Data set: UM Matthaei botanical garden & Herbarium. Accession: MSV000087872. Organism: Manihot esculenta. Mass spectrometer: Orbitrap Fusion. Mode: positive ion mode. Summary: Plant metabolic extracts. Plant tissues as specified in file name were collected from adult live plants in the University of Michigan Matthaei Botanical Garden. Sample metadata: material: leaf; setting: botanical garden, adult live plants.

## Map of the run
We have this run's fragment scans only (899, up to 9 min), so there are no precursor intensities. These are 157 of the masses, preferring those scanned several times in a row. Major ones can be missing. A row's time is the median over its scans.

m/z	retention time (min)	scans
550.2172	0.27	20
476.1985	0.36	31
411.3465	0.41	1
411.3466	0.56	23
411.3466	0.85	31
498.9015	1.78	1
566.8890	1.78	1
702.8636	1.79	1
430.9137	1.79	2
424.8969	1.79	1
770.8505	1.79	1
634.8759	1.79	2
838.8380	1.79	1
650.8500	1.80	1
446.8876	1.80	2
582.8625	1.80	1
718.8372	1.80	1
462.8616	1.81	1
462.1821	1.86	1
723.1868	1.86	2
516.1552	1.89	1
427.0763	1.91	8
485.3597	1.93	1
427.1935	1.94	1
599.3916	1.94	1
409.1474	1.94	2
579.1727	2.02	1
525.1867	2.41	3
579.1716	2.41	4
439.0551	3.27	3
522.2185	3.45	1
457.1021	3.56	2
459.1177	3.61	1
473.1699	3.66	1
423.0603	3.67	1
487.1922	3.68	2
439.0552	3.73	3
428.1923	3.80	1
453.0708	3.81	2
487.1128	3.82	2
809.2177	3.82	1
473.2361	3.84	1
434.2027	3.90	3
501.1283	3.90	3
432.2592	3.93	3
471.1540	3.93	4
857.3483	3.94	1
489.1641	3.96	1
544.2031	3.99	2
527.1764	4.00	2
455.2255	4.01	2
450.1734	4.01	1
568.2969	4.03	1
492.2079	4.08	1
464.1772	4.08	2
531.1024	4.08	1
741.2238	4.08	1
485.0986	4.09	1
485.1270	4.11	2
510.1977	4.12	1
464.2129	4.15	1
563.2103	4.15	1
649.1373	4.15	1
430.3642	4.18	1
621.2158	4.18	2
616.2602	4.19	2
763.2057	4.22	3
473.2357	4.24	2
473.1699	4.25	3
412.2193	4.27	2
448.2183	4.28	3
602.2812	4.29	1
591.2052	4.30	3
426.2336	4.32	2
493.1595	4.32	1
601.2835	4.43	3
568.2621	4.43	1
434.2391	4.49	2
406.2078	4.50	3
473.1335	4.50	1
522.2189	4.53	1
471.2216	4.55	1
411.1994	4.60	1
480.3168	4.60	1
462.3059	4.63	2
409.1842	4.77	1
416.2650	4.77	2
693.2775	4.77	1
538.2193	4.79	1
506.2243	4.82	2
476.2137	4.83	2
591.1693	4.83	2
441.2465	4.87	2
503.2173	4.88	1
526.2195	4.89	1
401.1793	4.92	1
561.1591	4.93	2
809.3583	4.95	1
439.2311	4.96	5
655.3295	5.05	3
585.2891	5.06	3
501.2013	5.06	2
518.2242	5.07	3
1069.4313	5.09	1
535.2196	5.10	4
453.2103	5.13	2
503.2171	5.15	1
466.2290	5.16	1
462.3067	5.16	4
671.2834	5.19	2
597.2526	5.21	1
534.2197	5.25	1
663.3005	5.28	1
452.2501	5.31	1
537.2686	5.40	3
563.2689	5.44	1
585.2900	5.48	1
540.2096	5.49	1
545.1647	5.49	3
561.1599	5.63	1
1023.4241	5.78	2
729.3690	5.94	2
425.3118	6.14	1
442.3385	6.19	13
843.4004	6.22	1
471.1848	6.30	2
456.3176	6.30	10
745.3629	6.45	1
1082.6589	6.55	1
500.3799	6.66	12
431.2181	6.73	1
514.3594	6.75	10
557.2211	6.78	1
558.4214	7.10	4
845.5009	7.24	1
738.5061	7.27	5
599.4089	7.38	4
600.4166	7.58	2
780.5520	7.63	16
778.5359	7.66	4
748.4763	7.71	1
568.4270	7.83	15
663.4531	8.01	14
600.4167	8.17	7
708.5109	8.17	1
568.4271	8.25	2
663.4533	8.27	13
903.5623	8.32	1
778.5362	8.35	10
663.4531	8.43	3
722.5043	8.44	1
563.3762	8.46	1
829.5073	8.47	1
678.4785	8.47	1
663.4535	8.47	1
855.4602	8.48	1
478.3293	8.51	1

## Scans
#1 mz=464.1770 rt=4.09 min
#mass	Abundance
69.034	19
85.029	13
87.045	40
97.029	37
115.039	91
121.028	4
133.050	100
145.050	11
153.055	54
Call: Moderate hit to Gaultherin, COC(=O)c1ccccc1OC1OC(COC2OCC(O)C(O)C2O)C(O)C(O)C1O; C19H26O12 as [M+NH4]+. The formula is firmer than the structure. Compound class: Organic oxygen compounds / Organooxygen compounds.
Peaks:
  69.034 = C4H5O+
  85.029 = C4H5O2+
  87.045 = C4H7O2+
  97.029 = C5H5O2+
  115.039 = C5H7O3+
  121.028 = C7H5O2+
  133.050 = C5H9O4+
  145.050 = C6H9O4+
  153.055 = C8H9O3+

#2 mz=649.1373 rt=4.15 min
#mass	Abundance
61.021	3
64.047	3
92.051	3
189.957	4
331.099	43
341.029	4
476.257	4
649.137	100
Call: Tentatively myricetin-3-rutinoside, CC1OC(OCC2OC(Oc3c(-c4cc(O)c(O)c(O)c4)oc4cc(O)cc(O)c4c3=O)C(O)C(O)C2O)C(O)C(O)C1O or a related isomer (C27H30O17, [M+Na]+). Class: Flavonoids.
Structure candidates for C27H30O17 [M+Na]+, most likely first:
  myricetin-3-rutinoside, CC1OC(OCC2OC(Oc3c(-c4cc(O)c(O)c(O)c4)oc4cc(O)cc(O)c4c3=O)C(O)C(O)C2O)C(O)C(O)C1O, p=28%
  CC1OC(OCC2OC(Oc3cc(O)c4c(=O)c(O)c(-c5cc(O)c(O)c(O)c5)oc4c3)C(O)C(O)C2O)C(O)C(O)C1O, p=12%
  myricetin-O-hexosyl-deoxyhexoside, CC1OC(OC2C(Oc3c(-c4cc(O)c(O)c(O)c4)oc4cc(O)cc(O)c4c3=O)OC(CO)C(O)C2O)C(O)C(O)C1O, p=9%
  CC1OC(Oc2c(-c3cc(O)c(O)c(O)c3)oc3cc(O)cc(O)c3c2=O)C(O)C(OC2OC(CO)C(O)C(O)C2O)C1O, p=7%
  myricetin 3-O-[beta-glucosyl-(1->2)-rhamnoside], CC1OC(Oc2c(-c3cc(O)c(O)c(O)c3)oc3cc(O)cc(O)c3c2=O)C(OC2OC(CO)C(O)C(O)C2O)C(O)C1O, p=5%
  something else, p=39%
Peaks:
  331.099 = C12H20NaO9+
  341.029 = C17H9O8+
  649.137 = C27H30NaO17+ (precursor)

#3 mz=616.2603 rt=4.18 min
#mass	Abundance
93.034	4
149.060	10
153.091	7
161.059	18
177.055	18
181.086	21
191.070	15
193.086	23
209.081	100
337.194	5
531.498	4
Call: Tentatively COc1cc(C=CCO)cc(OC)c1OC(CO)C(O)c1cc(OC)c(OC2OC(CO)C(O)C(O)C2O)c(OC)c1 or a related isomer (C28H38O14, [M+NH4]+). Class: Lignan glycosides.
Structure candidates for C28H38O14 [M+NH4]+, most likely first:
  COc1cc(C=CCO)cc(OC)c1OC(CO)C(O)c1cc(OC)c(OC2OC(CO)C(O)C(O)C2O)c(OC)c1, p=11%
  COc1cc(C(O)C(COC2OC(CO)C(O)C(O)C2O)Oc2c(OC)cc(C=CCO)cc2OC)cc(OC)c1O, p=9%
  COc1cc(C(O)C(CO)Oc2c(OC)cc(C=CCOC3OC(CO)C(O)C(O)C3O)cc2OC)cc(OC)c1O, p=4%
  COc1cc(C(O)C(COC2C(O)OC(CO)C(O)C2O)Oc2c(OC)cc(C=CCO)cc2OC)cc(OC)c1O, p=3%
  something else, p=73%
Peaks:
  93.034 = C6H5O+
  149.060 = C9H9O2+
  153.091 = C9H13O2+
  161.059 = C10H9O2+
  177.055 = C10H9O3+
  181.086 = C10H13O3+
  191.070 = C11H11O3+
  193.086 = C11H13O3+
  209.081 = C11H13O4+
  337.194 = C26H25+

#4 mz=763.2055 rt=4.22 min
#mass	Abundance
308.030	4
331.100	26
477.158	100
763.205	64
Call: [M+Na]+ of C33H40O19: Clitorin, CC1OC(OCC2OC(Oc3c(-c4ccc(O)cc4)oc4cc(O)cc(O)c4c3=O)C(OC3OC(C)C(O)C(O)C3O)C(O)C2O)C(O)C(O)C1O, or an isomer much like it. Class: Flavonoids.
Structure candidates for C33H40O19 [M+Na]+, most likely first:
  Clitorin, CC1OC(OCC2OC(Oc3c(-c4ccc(O)cc4)oc4cc(O)cc(O)c4c3=O)C(OC3OC(C)C(O)C(O)C3O)C(O)C2O)C(O)C(O)C1O, p=22%
  CC1OC(OCC2OC(Oc3c(-c4ccc(O)cc4)oc4cc(O)cc(O)c4c3=O)C(O)C(OC3OC(C)C(O)C(O)C3O)C2O)C(O)C(O)C1O, p=9%
  something else, p=69%
Peaks:
  331.100 = C12H20NaO9+
  477.158 = C18H30NaO13+
  763.205 = C33H40NaO19+ (precursor)

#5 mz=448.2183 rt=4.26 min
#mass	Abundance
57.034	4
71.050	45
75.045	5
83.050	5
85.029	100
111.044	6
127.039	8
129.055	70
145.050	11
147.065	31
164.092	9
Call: Tentatively CC1OC(OC2C(O)C(CO)OC(OCCc3ccccc3)C2O)C(O)C(O)C1O or a related isomer (C20H30O10, [M+NH4]+). Class: Organooxygen compounds.
Peaks:
  57.034 = C3H5O+
  71.050 = C4H7O+
  75.045 = C3H7O2+
  83.050 = C5H7O+
  85.029 = C4H5O2+
  111.044 = C6H7O2+
  127.039 = C6H7O3+
  129.055 = C6H9O3+
  145.050 = C6H9O4+
  147.065 = C6H11O4+
  164.092 = C6H14NO4+

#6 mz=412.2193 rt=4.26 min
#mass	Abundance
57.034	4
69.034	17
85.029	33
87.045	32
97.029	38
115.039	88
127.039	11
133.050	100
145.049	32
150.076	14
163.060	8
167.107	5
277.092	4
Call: Tentatively CC(C)=CCCOC1OC(COC2OCC(O)(CO)C2O)C(O)C(O)C1O or a related isomer (C17H30O10, [M+NH4]+). Class: Fatty Acyls.
Peaks:
  57.034 = C3H5O+
  69.034 = C4H5O+
  85.029 = C4H5O2+
  87.045 = C4H7O2+
  97.029 = C5H5O2+
  115.039 = C5H7O3+
  127.039 = C6H7O3+
  133.050 = C5H9O4+
  145.049 = C6H9O4+
  150.076 = C5H12NO4+
  163.060 = C6H11O5+
  167.107 = C10H15O2+

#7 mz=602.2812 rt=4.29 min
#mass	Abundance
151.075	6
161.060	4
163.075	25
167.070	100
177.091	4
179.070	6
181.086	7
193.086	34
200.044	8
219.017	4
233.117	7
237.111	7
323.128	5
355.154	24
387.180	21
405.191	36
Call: Tentatively COc1cc(CC(CO)C(COC2OC(CO)C(O)C(O)C2O)Cc2cc(OC)c(O)c(OC)c2)cc(OC)c1O or a related isomer (C28H40O13, [M+NH4]+). Class: Lignan glycosides.
Structure candidates for C28H40O13 [M+NH4]+, most likely first:
  COc1cc(CC(CO)C(COC2OC(CO)C(O)C(O)C2O)Cc2cc(OC)c(O)c(OC)c2)cc(OC)c1O, p=23%
  COCC(Cc1cc(OC)c(O)c(OC)c1)C(COC1OC(CO)C(O)C(O)C1O)Cc1cc(O)c(O)c(OC)c1, p=4%
  COc1cc(CC(CO)C(CO)Cc2cc(OC)c(OC3OC(CO)C(O)C(O)C3O)c(OC)c2)cc(OC)c1O, p=3%
  something else, p=70%
Peaks:
  151.075 = C9H11O2+
  161.060 = C10H9O2+
  163.075 = C10H11O2+
  167.070 = C9H11O3+
  177.091 = C11H13O2+
  179.070 = C10H11O3+
  181.086 = C10H13O3+
  193.086 = C11H13O3+
  233.117 = C14H17O3+
  323.128 = C20H19O4+
  405.191 = C22H29O7+

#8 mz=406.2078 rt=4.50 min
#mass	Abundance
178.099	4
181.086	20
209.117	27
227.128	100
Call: Tentatively COc1cc(CCCOC2OC(CO)C(O)C(O)C2O)cc(OC)c1OC or a related isomer (C18H28O9, [M+NH4]+). Class: Fatty Acyls.
Peaks:
  181.086 = C10H13O3+
  209.117 = C12H17O3+
  227.128 = C12H19O4+

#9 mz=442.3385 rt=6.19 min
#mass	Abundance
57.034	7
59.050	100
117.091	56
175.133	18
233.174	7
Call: Likely PPG (7), CC(O)COC(C)COC(C)COC(C)COC(C)COC(C)COC(C)CO (C21H44O8, [M+NH4]+). Class: Organooxygen compounds.
Structure candidates for C21H44O8 [M+NH4]+, most likely first:
  PPG (7), CC(O)COC(C)COC(C)COC(C)COC(C)COC(C)COC(C)CO, p=86%
  CC(O)COCC(C)OCC(C)OCC(C)OCC(C)OCC(C)OCC(C)O, p=3%
  something else, p=11%
Peaks:
  57.034 = C3H5O+
  59.050 = C3H7O+
  117.091 = C6H13O2+
  175.133 = C9H19O3+
  233.174 = C12H25O4+

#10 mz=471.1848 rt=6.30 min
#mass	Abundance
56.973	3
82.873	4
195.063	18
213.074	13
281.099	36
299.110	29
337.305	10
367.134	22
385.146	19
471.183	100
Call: Likely CC(O)CC(=O)OC(C)CC(=O)OC(C)CC(=O)OC(C)CC(=O)OC(C)CC(=O)O (C20H32O11, [M+Na]+). Class: Carboxylic acids and derivatives.
Structure candidates for C20H32O11 [M+Na]+, most likely first:
  CC(O)CC(=O)OC(C)CC(=O)OC(C)CC(=O)OC(C)CC(=O)OC(C)CC(=O)O, p=78%
  something else, p=22%
Peaks:
  195.063 = C8H12NaO4+
  213.074 = C8H14NaO5+
  281.099 = C12H18NaO6+
  299.110 = C12H20NaO7+
  385.146 = C16H26NaO9+ (C4H6O2 lost)
  471.183 = C20H32NaO11+ (precursor)

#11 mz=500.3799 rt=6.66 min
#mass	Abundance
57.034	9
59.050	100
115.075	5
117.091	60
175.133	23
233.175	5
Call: Likely PPG (8), CC(O)COC(C)COC(C)COC(C)COC(C)COC(C)COC(C)COC(C)CO (C24H50O9, [M+NH4]+). Class: Organooxygen compounds.
Structure candidates for C24H50O9 [M+NH4]+, most likely first:
  PPG (8), CC(O)COC(C)COC(C)COC(C)COC(C)COC(C)COC(C)COC(C)CO, p=72%
  CC(O)COC(C)COC(C)COC(C)COCC(C)OCC(C)OCC(C)OCC(C)O, p=6%
  something else, p=22%
Peaks:
  57.034 = C3H5O+
  59.050 = C3H7O+
  115.075 = C6H11O2+
  117.091 = C6H13O2+
  175.133 = C9H19O3+
  233.175 = C12H25O4+

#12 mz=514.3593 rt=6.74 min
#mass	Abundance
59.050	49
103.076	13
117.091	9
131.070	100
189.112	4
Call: C24H52NO10+; most likely C24H48O10 as [M+NH4]+. No structure assigned.
Structure candidates for C24H48O10 [M+NH4]+, most likely first:
  CC(O)COC(C)COC(C)COC(C)COC(C)COC(C)COC(C)COC(C)C(=O)O (in silico), p=16%
  CC(O)COC(C)COC(C)COC(C)C(=O)OC(C)COC(C)COC(C)COC(C)CO, p=8%
  CC(O)COC(C)COC(C)COC(C)COC(C)COC(C)COC(C)COCCC(=O)O, p=4%
  something else, p=72%
Peaks:
  59.050 = C3H7O+
  103.076 = C5H11O2+
  117.091 = C6H13O2+
  131.070 = C6H11O3+
  189.112 = C9H17O4+

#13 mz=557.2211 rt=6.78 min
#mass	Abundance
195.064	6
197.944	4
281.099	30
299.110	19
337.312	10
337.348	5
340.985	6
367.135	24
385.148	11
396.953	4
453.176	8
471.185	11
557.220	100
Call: Likely CC(O)CC(=O)OC(C)CC(=O)OC(C)CC(=O)OC(C)CC(=O)OC(C)CC(=O)OC(C)CC(=O)O (C24H38O13, [M+Na]+). Class: Carboxylic acids and derivatives.
Structure candidates for C24H38O13 [M+Na]+, most likely first:
  CC(O)CC(=O)OC(C)CC(=O)OC(C)CC(=O)OC(C)CC(=O)OC(C)CC(=O)OC(C)CC(=O)O, p=77%
  something else, p=23%
Peaks:
  195.064 = C8H12NaO4+
  281.099 = C12H18NaO6+
  299.110 = C12H20NaO7+
  367.135 = C16H24NaO8+
  453.176 = C22H29O10+
  557.220 = C24H38NaO13+ (precursor)

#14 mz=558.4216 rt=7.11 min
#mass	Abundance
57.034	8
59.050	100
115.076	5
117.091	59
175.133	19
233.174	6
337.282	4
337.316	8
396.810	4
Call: [M+NH4]+ of C27H56O10: PPG (9), CC(O)COC(C)COC(C)COC(C)COC(C)COC(C)COC(C)COC(C)COC(C)CO. Class: Organooxygen compounds.
Structure candidates for C27H56O10 [M+NH4]+, most likely first:
  PPG (9), CC(O)COC(C)COC(C)COC(C)COC(C)COC(C)COC(C)COC(C)COC(C)CO, p=96%
  something else, p=4%
Peaks:
  57.034 = C3H5O+
  59.050 = C3H7O+
  115.076 = C6H11O2+
  117.091 = C6H13O2+
  175.133 = C9H19O3+
  233.174 = C12H25O4+

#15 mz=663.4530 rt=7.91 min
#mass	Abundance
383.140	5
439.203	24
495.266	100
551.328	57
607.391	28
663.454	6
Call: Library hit: Tris(2,4-di-tert-butylphenyl)phosphate; C42H63O4P; [M+H]+; CC(C)(C)c1ccc(OP(=O)(Oc2ccc(C(C)(C)C)cc2C(C)(C)C)Oc2ccc(C(C)(C)C)cc2C(C)(C)C)c(C(C)(C)C)c1. Compound class: Organic phosphoric acids and derivatives.
Peaks:
  383.140 = C22H24O4P+
  439.203 = C26H32O4P+
  495.266 = C30H40O4P+
  551.328 = C34H48O4P+
  607.391 = C38H56O4P+ (C4H8 lost)
  663.454 = C42H64O4P+ (precursor)

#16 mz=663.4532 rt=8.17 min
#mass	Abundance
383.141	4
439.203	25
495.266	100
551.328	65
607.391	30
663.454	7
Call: Putatively Tris(2,4-di-tert-butylphenyl)phosphate (C42H63O4P, [M+H]+): CC(C)(C)c1ccc(OP(=O)(Oc2ccc(C(C)(C)C)cc2C(C)(C)C)Oc2ccc(C(C)(C)C)cc2C(C)(C)C)c(C(C)(C)C)c1. (Organic acids and derivatives / Organic phosphoric acids and derivatives).
Peaks:
  383.141 = C22H24O4P+
  439.203 = C26H32O4P+
  495.266 = C30H40O4P+
  551.328 = C34H48O4P+
  607.391 = C38H56O4P+ (C4H8 lost)
  663.454 = C42H64O4P+ (precursor)

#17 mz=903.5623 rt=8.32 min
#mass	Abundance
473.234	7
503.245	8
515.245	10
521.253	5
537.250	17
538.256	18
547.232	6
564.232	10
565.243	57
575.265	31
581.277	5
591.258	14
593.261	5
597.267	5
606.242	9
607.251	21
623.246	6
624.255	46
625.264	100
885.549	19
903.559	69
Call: Tentatively C=Cc1c(C)c2cc3nc(c4c5nc(cc6[nH]c(cc1[nH]2)c(C)c6CC)C(C)=C5C(=O)OC4(O)C(=O)OC)C(CCC(=O)OCC=C(C)CCCC(C)CCCC(C)CCCC(C)C)C3C or a related isomer (C55H74N4O7, [M+H]+).
Peaks:
  537.250 = C32H33N4O4+
  538.256 = C29H36N3O7+
  565.243 = C33H33N4O5+
  575.265 = C35H35N4O4+
  581.277 = C34H37N4O5+
  591.258 = C35H35N4O5+
  624.255 = C35H36N4O7+•
  625.264 = C35H37N4O7+
  885.549 = C55H73N4O6+ (H2O lost)
  903.559 = C55H75N4O7+ (precursor)

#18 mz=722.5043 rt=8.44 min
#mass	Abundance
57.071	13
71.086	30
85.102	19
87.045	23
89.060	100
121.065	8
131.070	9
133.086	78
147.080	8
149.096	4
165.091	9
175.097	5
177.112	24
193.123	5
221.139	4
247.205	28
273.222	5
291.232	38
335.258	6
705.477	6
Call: Tentatively CCCCCCCCCc1ccc(OCCOCCOCCOCCOCCOCCOCCOCCOCCOCCOCCO)cc1 or a related isomer (C37H68O12, [M+NH4]+). Class: Phenol ethers.
Structure candidates for C37H68O12 [M+NH4]+, most likely first:
  CCCCCCCCCc1ccc(OCCOCCOCCOCCOCCOCCOCCOCCOCCOCCOCCO)cc1, p=37%
  CCCCCCC(C)(C)c1ccc(OCCOCCOCCOCCOCCOCCOCCOCCOCCOCCOCCO)cc1, p=11%
  CCC(C)CCC(CC)c1ccc(OCCOCCOCCOCCOCCOCCOCCOCCOCCOCCOCCO)cc1, p=6%
  something else, p=46%
Peaks:
  57.071 = C4H9+
  71.086 = C5H11+
  85.102 = C6H13+
  87.045 = C4H7O2+
  89.060 = C4H9O2+
  121.065 = C8H9O+
  131.070 = C6H11O3+
  133.086 = C6H13O3+
  147.080 = C10H11O+
  149.096 = C10H13O+
  165.091 = C10H13O2+
  175.097 = C8H15O4+
  177.112 = C8H17O4+
  193.123 = C12H17O2+
  221.139 = C10H21O5+
  247.205 = C17H27O+
  273.222 = C19H29O+
  291.232 = C19H31O2+
  335.258 = C21H35O3+
  705.477 = C37H69O12+ (NH3 lost)

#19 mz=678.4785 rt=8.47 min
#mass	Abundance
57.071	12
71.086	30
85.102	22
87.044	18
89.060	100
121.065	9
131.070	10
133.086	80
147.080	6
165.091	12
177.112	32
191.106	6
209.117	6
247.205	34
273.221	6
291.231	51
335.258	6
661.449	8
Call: Tentatively CCCCCCCCCc1ccc(OCCOCCOCCOCCOCCOCCOCCOCCOCCOCCO)cc1 or a related isomer (C35H64O11, [M+NH4]+).
Structure candidates for C35H64O11 [M+NH4]+, most likely first:
  CCCCCCCCCc1ccc(OCCOCCOCCOCCOCCOCCOCCOCCOCCOCCO)cc1, p=18%
  CCCCCCC(C)(C)c1ccc(OCCOCCOCCOCCOCCOCCOCCOCCOCCOCCO)cc1, p=14%
  CC(C)CC(C)CC(C)c1ccc(OCCOCCOCCOCCOCCOCCOCCOCCOCCOCCO)cc1, p=6%
  something else, p=62%
Peaks:
  57.071 = C4H9+
  71.086 = C5H11+
  85.102 = C6H13+
  87.044 = C4H7O2+
  89.060 = C4H9O2+
  121.065 = C8H9O+
  131.070 = C6H11O3+
  133.086 = C6H13O3+
  147.080 = C10H11O+
  165.091 = C10H13O2+
  177.112 = C8H17O4+
  191.106 = C12H15O2+
  209.117 = C12H17O3+
  247.205 = C17H27O+
  273.221 = C19H29O+
  291.231 = C19H31O2+
  335.258 = C21H35O3+

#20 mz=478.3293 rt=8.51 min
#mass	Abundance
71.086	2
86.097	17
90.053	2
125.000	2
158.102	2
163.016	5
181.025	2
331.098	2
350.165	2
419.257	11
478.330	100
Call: Likely the lipid LPC 16:0 (C24H50NO7P, [M+H-H2O]+).
Peaks:
  71.086 = C5H11+
  86.097 = C5H12N+
  125.000 = C2H6O4P+
  163.016 = C5H8O4P+
  419.257 = C21H40O6P+ (C3H9N lost)
  478.330 = C24H49NO6P+ (precursor)

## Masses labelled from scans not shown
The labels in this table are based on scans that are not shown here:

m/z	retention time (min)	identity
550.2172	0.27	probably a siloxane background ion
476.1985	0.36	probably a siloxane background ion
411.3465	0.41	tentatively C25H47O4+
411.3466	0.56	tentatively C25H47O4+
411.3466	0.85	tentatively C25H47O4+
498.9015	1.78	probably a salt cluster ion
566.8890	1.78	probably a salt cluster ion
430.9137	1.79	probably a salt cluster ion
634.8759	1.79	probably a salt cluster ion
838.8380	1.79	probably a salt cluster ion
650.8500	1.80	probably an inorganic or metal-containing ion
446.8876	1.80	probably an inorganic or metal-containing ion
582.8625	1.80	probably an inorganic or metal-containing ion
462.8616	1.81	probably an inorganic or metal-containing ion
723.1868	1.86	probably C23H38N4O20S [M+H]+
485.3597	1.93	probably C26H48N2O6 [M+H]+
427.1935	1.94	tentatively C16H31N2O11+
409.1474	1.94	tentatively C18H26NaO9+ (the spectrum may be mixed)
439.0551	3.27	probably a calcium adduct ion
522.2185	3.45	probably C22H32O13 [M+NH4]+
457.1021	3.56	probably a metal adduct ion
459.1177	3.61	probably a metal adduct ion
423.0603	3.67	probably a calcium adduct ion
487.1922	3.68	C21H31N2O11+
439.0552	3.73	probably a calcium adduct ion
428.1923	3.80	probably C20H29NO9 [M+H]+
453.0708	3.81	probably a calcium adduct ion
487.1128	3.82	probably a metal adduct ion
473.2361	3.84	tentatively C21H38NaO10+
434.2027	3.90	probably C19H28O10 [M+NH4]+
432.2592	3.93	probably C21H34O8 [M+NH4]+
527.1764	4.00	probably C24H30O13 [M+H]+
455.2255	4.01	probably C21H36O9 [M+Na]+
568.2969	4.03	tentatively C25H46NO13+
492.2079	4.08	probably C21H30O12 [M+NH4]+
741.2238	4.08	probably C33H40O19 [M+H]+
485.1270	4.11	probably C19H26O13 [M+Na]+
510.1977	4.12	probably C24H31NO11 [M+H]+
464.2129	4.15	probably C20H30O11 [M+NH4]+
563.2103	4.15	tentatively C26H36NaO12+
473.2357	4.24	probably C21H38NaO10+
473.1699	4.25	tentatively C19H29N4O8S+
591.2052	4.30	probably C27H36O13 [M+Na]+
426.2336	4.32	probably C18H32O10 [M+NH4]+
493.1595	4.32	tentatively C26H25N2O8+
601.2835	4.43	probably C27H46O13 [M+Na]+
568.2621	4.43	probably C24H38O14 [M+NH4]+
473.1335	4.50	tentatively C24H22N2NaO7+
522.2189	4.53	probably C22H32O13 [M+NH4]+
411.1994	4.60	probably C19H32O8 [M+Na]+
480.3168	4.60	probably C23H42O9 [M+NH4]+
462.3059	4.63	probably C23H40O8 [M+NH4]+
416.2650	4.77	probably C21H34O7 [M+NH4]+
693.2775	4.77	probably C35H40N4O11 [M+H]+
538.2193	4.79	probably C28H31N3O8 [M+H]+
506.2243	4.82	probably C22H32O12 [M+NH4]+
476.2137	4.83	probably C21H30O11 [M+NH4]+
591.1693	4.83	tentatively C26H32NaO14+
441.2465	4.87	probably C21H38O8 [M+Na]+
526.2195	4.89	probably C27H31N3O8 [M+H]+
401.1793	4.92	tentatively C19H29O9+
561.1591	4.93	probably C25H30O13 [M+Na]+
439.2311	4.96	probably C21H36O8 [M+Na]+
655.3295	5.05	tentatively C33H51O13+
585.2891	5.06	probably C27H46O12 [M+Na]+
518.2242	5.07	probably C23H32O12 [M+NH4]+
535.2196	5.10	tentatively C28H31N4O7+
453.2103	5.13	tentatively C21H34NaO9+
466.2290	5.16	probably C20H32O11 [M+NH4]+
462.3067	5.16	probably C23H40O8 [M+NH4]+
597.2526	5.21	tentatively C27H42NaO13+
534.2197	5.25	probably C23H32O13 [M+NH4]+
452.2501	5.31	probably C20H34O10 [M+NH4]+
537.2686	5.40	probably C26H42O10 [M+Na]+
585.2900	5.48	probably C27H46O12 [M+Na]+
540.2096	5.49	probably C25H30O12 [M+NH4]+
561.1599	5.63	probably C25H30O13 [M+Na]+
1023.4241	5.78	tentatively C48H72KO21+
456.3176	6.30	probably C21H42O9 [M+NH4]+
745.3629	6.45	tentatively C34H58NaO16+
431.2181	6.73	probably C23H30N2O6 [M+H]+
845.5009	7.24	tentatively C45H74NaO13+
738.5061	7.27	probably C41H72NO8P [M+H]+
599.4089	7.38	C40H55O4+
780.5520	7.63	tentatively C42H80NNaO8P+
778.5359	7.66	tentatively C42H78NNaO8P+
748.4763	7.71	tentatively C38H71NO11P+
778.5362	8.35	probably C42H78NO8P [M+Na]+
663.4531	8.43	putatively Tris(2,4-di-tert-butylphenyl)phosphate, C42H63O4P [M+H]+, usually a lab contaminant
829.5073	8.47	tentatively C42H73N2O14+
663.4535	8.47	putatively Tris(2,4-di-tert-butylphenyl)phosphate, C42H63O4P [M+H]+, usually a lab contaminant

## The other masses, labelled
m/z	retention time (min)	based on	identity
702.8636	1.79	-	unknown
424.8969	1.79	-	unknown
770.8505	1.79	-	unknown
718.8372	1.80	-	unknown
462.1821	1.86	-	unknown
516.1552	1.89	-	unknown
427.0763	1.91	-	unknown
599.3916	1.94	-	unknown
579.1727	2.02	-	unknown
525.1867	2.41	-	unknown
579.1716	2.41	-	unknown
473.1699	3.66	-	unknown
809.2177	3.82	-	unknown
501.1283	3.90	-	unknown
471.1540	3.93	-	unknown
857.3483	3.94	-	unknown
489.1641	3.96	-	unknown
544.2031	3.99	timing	probably [M+NH4]+ of the molecule that gives 527.1764 (C24H30O13)
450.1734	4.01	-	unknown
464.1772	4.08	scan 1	tentatively Gaultherin or an isomer, C19H26O12 [M+NH4]+
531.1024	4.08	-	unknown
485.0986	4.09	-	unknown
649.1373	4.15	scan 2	tentatively myricetin-3-rutinoside or an isomer, C27H30O17 [M+Na]+
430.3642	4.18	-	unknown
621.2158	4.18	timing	probably [M+Na]+ of the molecule that gives 616.2602 (C28H38O14)
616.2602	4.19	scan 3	tentatively COc1cc(C=CCO)cc(OC)c1OC(CO)C(O)c1cc(OC)c(OC2OC(CO)C(O)C(O)C2O)c(OC)c1 or an isomer, C28H38O14 [M+NH4]+
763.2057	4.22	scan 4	Clitorin or an isomer, C33H40O19 [M+Na]+
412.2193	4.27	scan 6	tentatively CC(C)=CCCOC1OC(COC2OCC(O)(CO)C2O)C(O)C(O)C1O or an isomer, C17H30O10 [M+NH4]+
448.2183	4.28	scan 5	tentatively CC1OC(OC2C(O)C(CO)OC(OCCc3ccccc3)C2O)C(O)C(O)C1O or an isomer, C20H30O10 [M+NH4]+
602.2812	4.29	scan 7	tentatively COc1cc(CC(CO)C(COC2OC(CO)C(O)C(O)C2O)Cc2cc(OC)c(O)c(OC)c2)cc(OC)c1O or an isomer, C28H40O13 [M+NH4]+
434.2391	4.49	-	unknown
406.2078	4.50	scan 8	tentatively COc1cc(CCCOC2OC(CO)C(O)C(O)C2O)cc(OC)c1OC or an isomer, C18H28O9 [M+NH4]+
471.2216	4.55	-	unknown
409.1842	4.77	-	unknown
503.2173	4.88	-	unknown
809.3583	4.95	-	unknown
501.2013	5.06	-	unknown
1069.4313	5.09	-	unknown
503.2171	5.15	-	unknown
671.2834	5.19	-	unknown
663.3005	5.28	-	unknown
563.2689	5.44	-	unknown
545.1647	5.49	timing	probably [M+Na]+ of the molecule that gives 540.2096 (C25H30O12)
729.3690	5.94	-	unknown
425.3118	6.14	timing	probably [M+H]+ of the molecule that gives 442.3385 (likely PPG (7)), usually a lab contaminant
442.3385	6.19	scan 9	likely PPG (7), C21H44O8 [M+NH4]+, usually a lab contaminant
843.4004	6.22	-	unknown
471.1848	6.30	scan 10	likely CC(O)CC(=O)OC(C)CC(=O)OC(C)CC(=O)OC(C)CC(=O)OC(C)CC(=O)O, C20H32O11 [M+Na]+
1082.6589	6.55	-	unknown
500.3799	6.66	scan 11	likely PPG (8), C24H50O9 [M+NH4]+, usually a lab contaminant
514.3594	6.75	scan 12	probably C24H48O10 [M+NH4]+
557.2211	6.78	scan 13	likely CC(O)CC(=O)OC(C)CC(=O)OC(C)CC(=O)OC(C)CC(=O)OC(C)CC(=O)OC(C)CC(=O)O, C24H38O13 [M+Na]+, usually a lab contaminant
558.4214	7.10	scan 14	PPG (9), C27H56O10 [M+NH4]+, usually a lab contaminant
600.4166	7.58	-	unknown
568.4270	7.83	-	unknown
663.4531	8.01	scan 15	putatively Tris(2,4-di-tert-butylphenyl)phosphate, C42H63O4P [M+H]+, usually a lab contaminant
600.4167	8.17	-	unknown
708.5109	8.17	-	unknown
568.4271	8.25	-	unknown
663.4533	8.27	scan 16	putatively Tris(2,4-di-tert-butylphenyl)phosphate, C42H63O4P [M+H]+, usually a lab contaminant
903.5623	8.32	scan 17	tentatively C=Cc1c(C)c2cc3nc(c4c5nc(cc6[nH]c(cc1[nH]2)c(C)c6CC)C(C)=C5C(=O)OC4(O)C(=O)OC)C(CCC(=O)OCC=C(C)CCCC(C)CCCC(C)CCCC(C)C)C3C or an isomer, C55H74N4O7 [M+H]+
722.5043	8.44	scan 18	tentatively CCCCCCCCCc1ccc(OCCOCCOCCOCCOCCOCCOCCOCCOCCOCCOCCO)cc1 or an isomer, C37H68O12 [M+NH4]+, usually a lab contaminant
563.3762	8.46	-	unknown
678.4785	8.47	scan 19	tentatively CCCCCCCCCc1ccc(OCCOCCOCCOCCOCCOCCOCCOCCOCCOCCO)cc1 or an isomer, C35H64O11 [M+NH4]+, usually a lab contaminant
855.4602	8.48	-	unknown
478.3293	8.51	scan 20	likely LPC 16:0, C24H50NO7P [M+H-H2O]+

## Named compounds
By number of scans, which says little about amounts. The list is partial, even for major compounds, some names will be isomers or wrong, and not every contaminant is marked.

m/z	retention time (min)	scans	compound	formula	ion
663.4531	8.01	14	putatively Tris(2,4-di-tert-butylphenyl)phosphate, usually a lab contaminant	C42H63O4P	[M+H]+
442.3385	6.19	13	likely PPG (7), usually a lab contaminant	C21H44O8	[M+NH4]+
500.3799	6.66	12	likely PPG (8), usually a lab contaminant	C24H50O9	[M+NH4]+
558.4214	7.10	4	PPG (9), usually a lab contaminant	C27H56O10	[M+NH4]+
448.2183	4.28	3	tentatively CC1OC(OC2C(O)C(CO)OC(OCCc3ccccc3)C2O)C(O)C(O)C1O or an isomer	C20H30O10	[M+NH4]+
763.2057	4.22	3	Clitorin or an isomer	C33H40O19	[M+Na]+
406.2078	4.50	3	tentatively COc1cc(CCCOC2OC(CO)C(O)C(O)C2O)cc(OC)c1OC or an isomer	C18H28O9	[M+NH4]+
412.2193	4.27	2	tentatively CC(C)=CCCOC1OC(COC2OCC(O)(CO)C2O)C(O)C(O)C1O or an isomer	C17H30O10	[M+NH4]+
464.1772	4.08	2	tentatively Gaultherin or an isomer	C19H26O12	[M+NH4]+
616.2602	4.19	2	tentatively COc1cc(C=CCO)cc(OC)c1OC(CO)C(O)c1cc(OC)c(OC2OC(CO)C(O)C(O)C2O)c(OC)c1 or an isomer	C28H38O14	[M+NH4]+
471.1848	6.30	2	likely CC(O)CC(=O)OC(C)CC(=O)OC(C)CC(=O)OC(C)CC(=O)OC(C)CC(=O)O	C20H32O11	[M+Na]+
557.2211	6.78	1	likely CC(O)CC(=O)OC(C)CC(=O)OC(C)CC(=O)OC(C)CC(=O)OC(C)CC(=O)OC(C)CC(=O)O, usually a lab contaminant	C24H38O13	[M+Na]+
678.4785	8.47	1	tentatively CCCCCCCCCc1ccc(OCCOCCOCCOCCOCCOCCOCCOCCOCCOCCO)cc1 or an isomer, usually a lab contaminant	C35H64O11	[M+NH4]+
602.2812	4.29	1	tentatively COc1cc(CC(CO)C(COC2OC(CO)C(O)C(O)C2O)Cc2cc(OC)c(O)c(OC)c2)cc(OC)c1O or an isomer	C28H40O13	[M+NH4]+
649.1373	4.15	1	tentatively myricetin-3-rutinoside or an isomer	C27H30O17	[M+Na]+
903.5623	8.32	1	tentatively C=Cc1c(C)c2cc3nc(c4c5nc(cc6[nH]c(cc1[nH]2)c(C)c6CC)C(C)=C5C(=O)OC4(O)C(=O)OC)C(CCC(=O)OCC=C(C)CCCC(C)CCCC(C)CCCC(C)C)C3C or an isomer	C55H74N4O7	[M+H]+
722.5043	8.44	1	tentatively CCCCCCCCCc1ccc(OCCOCCOCCOCCOCCOCCOCCOCCOCCOCCOCCO)cc1 or an isomer, usually a lab contaminant	C37H68O12	[M+NH4]+
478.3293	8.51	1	likely LPC 16:0	C24H50NO7P	[M+H-H2O]+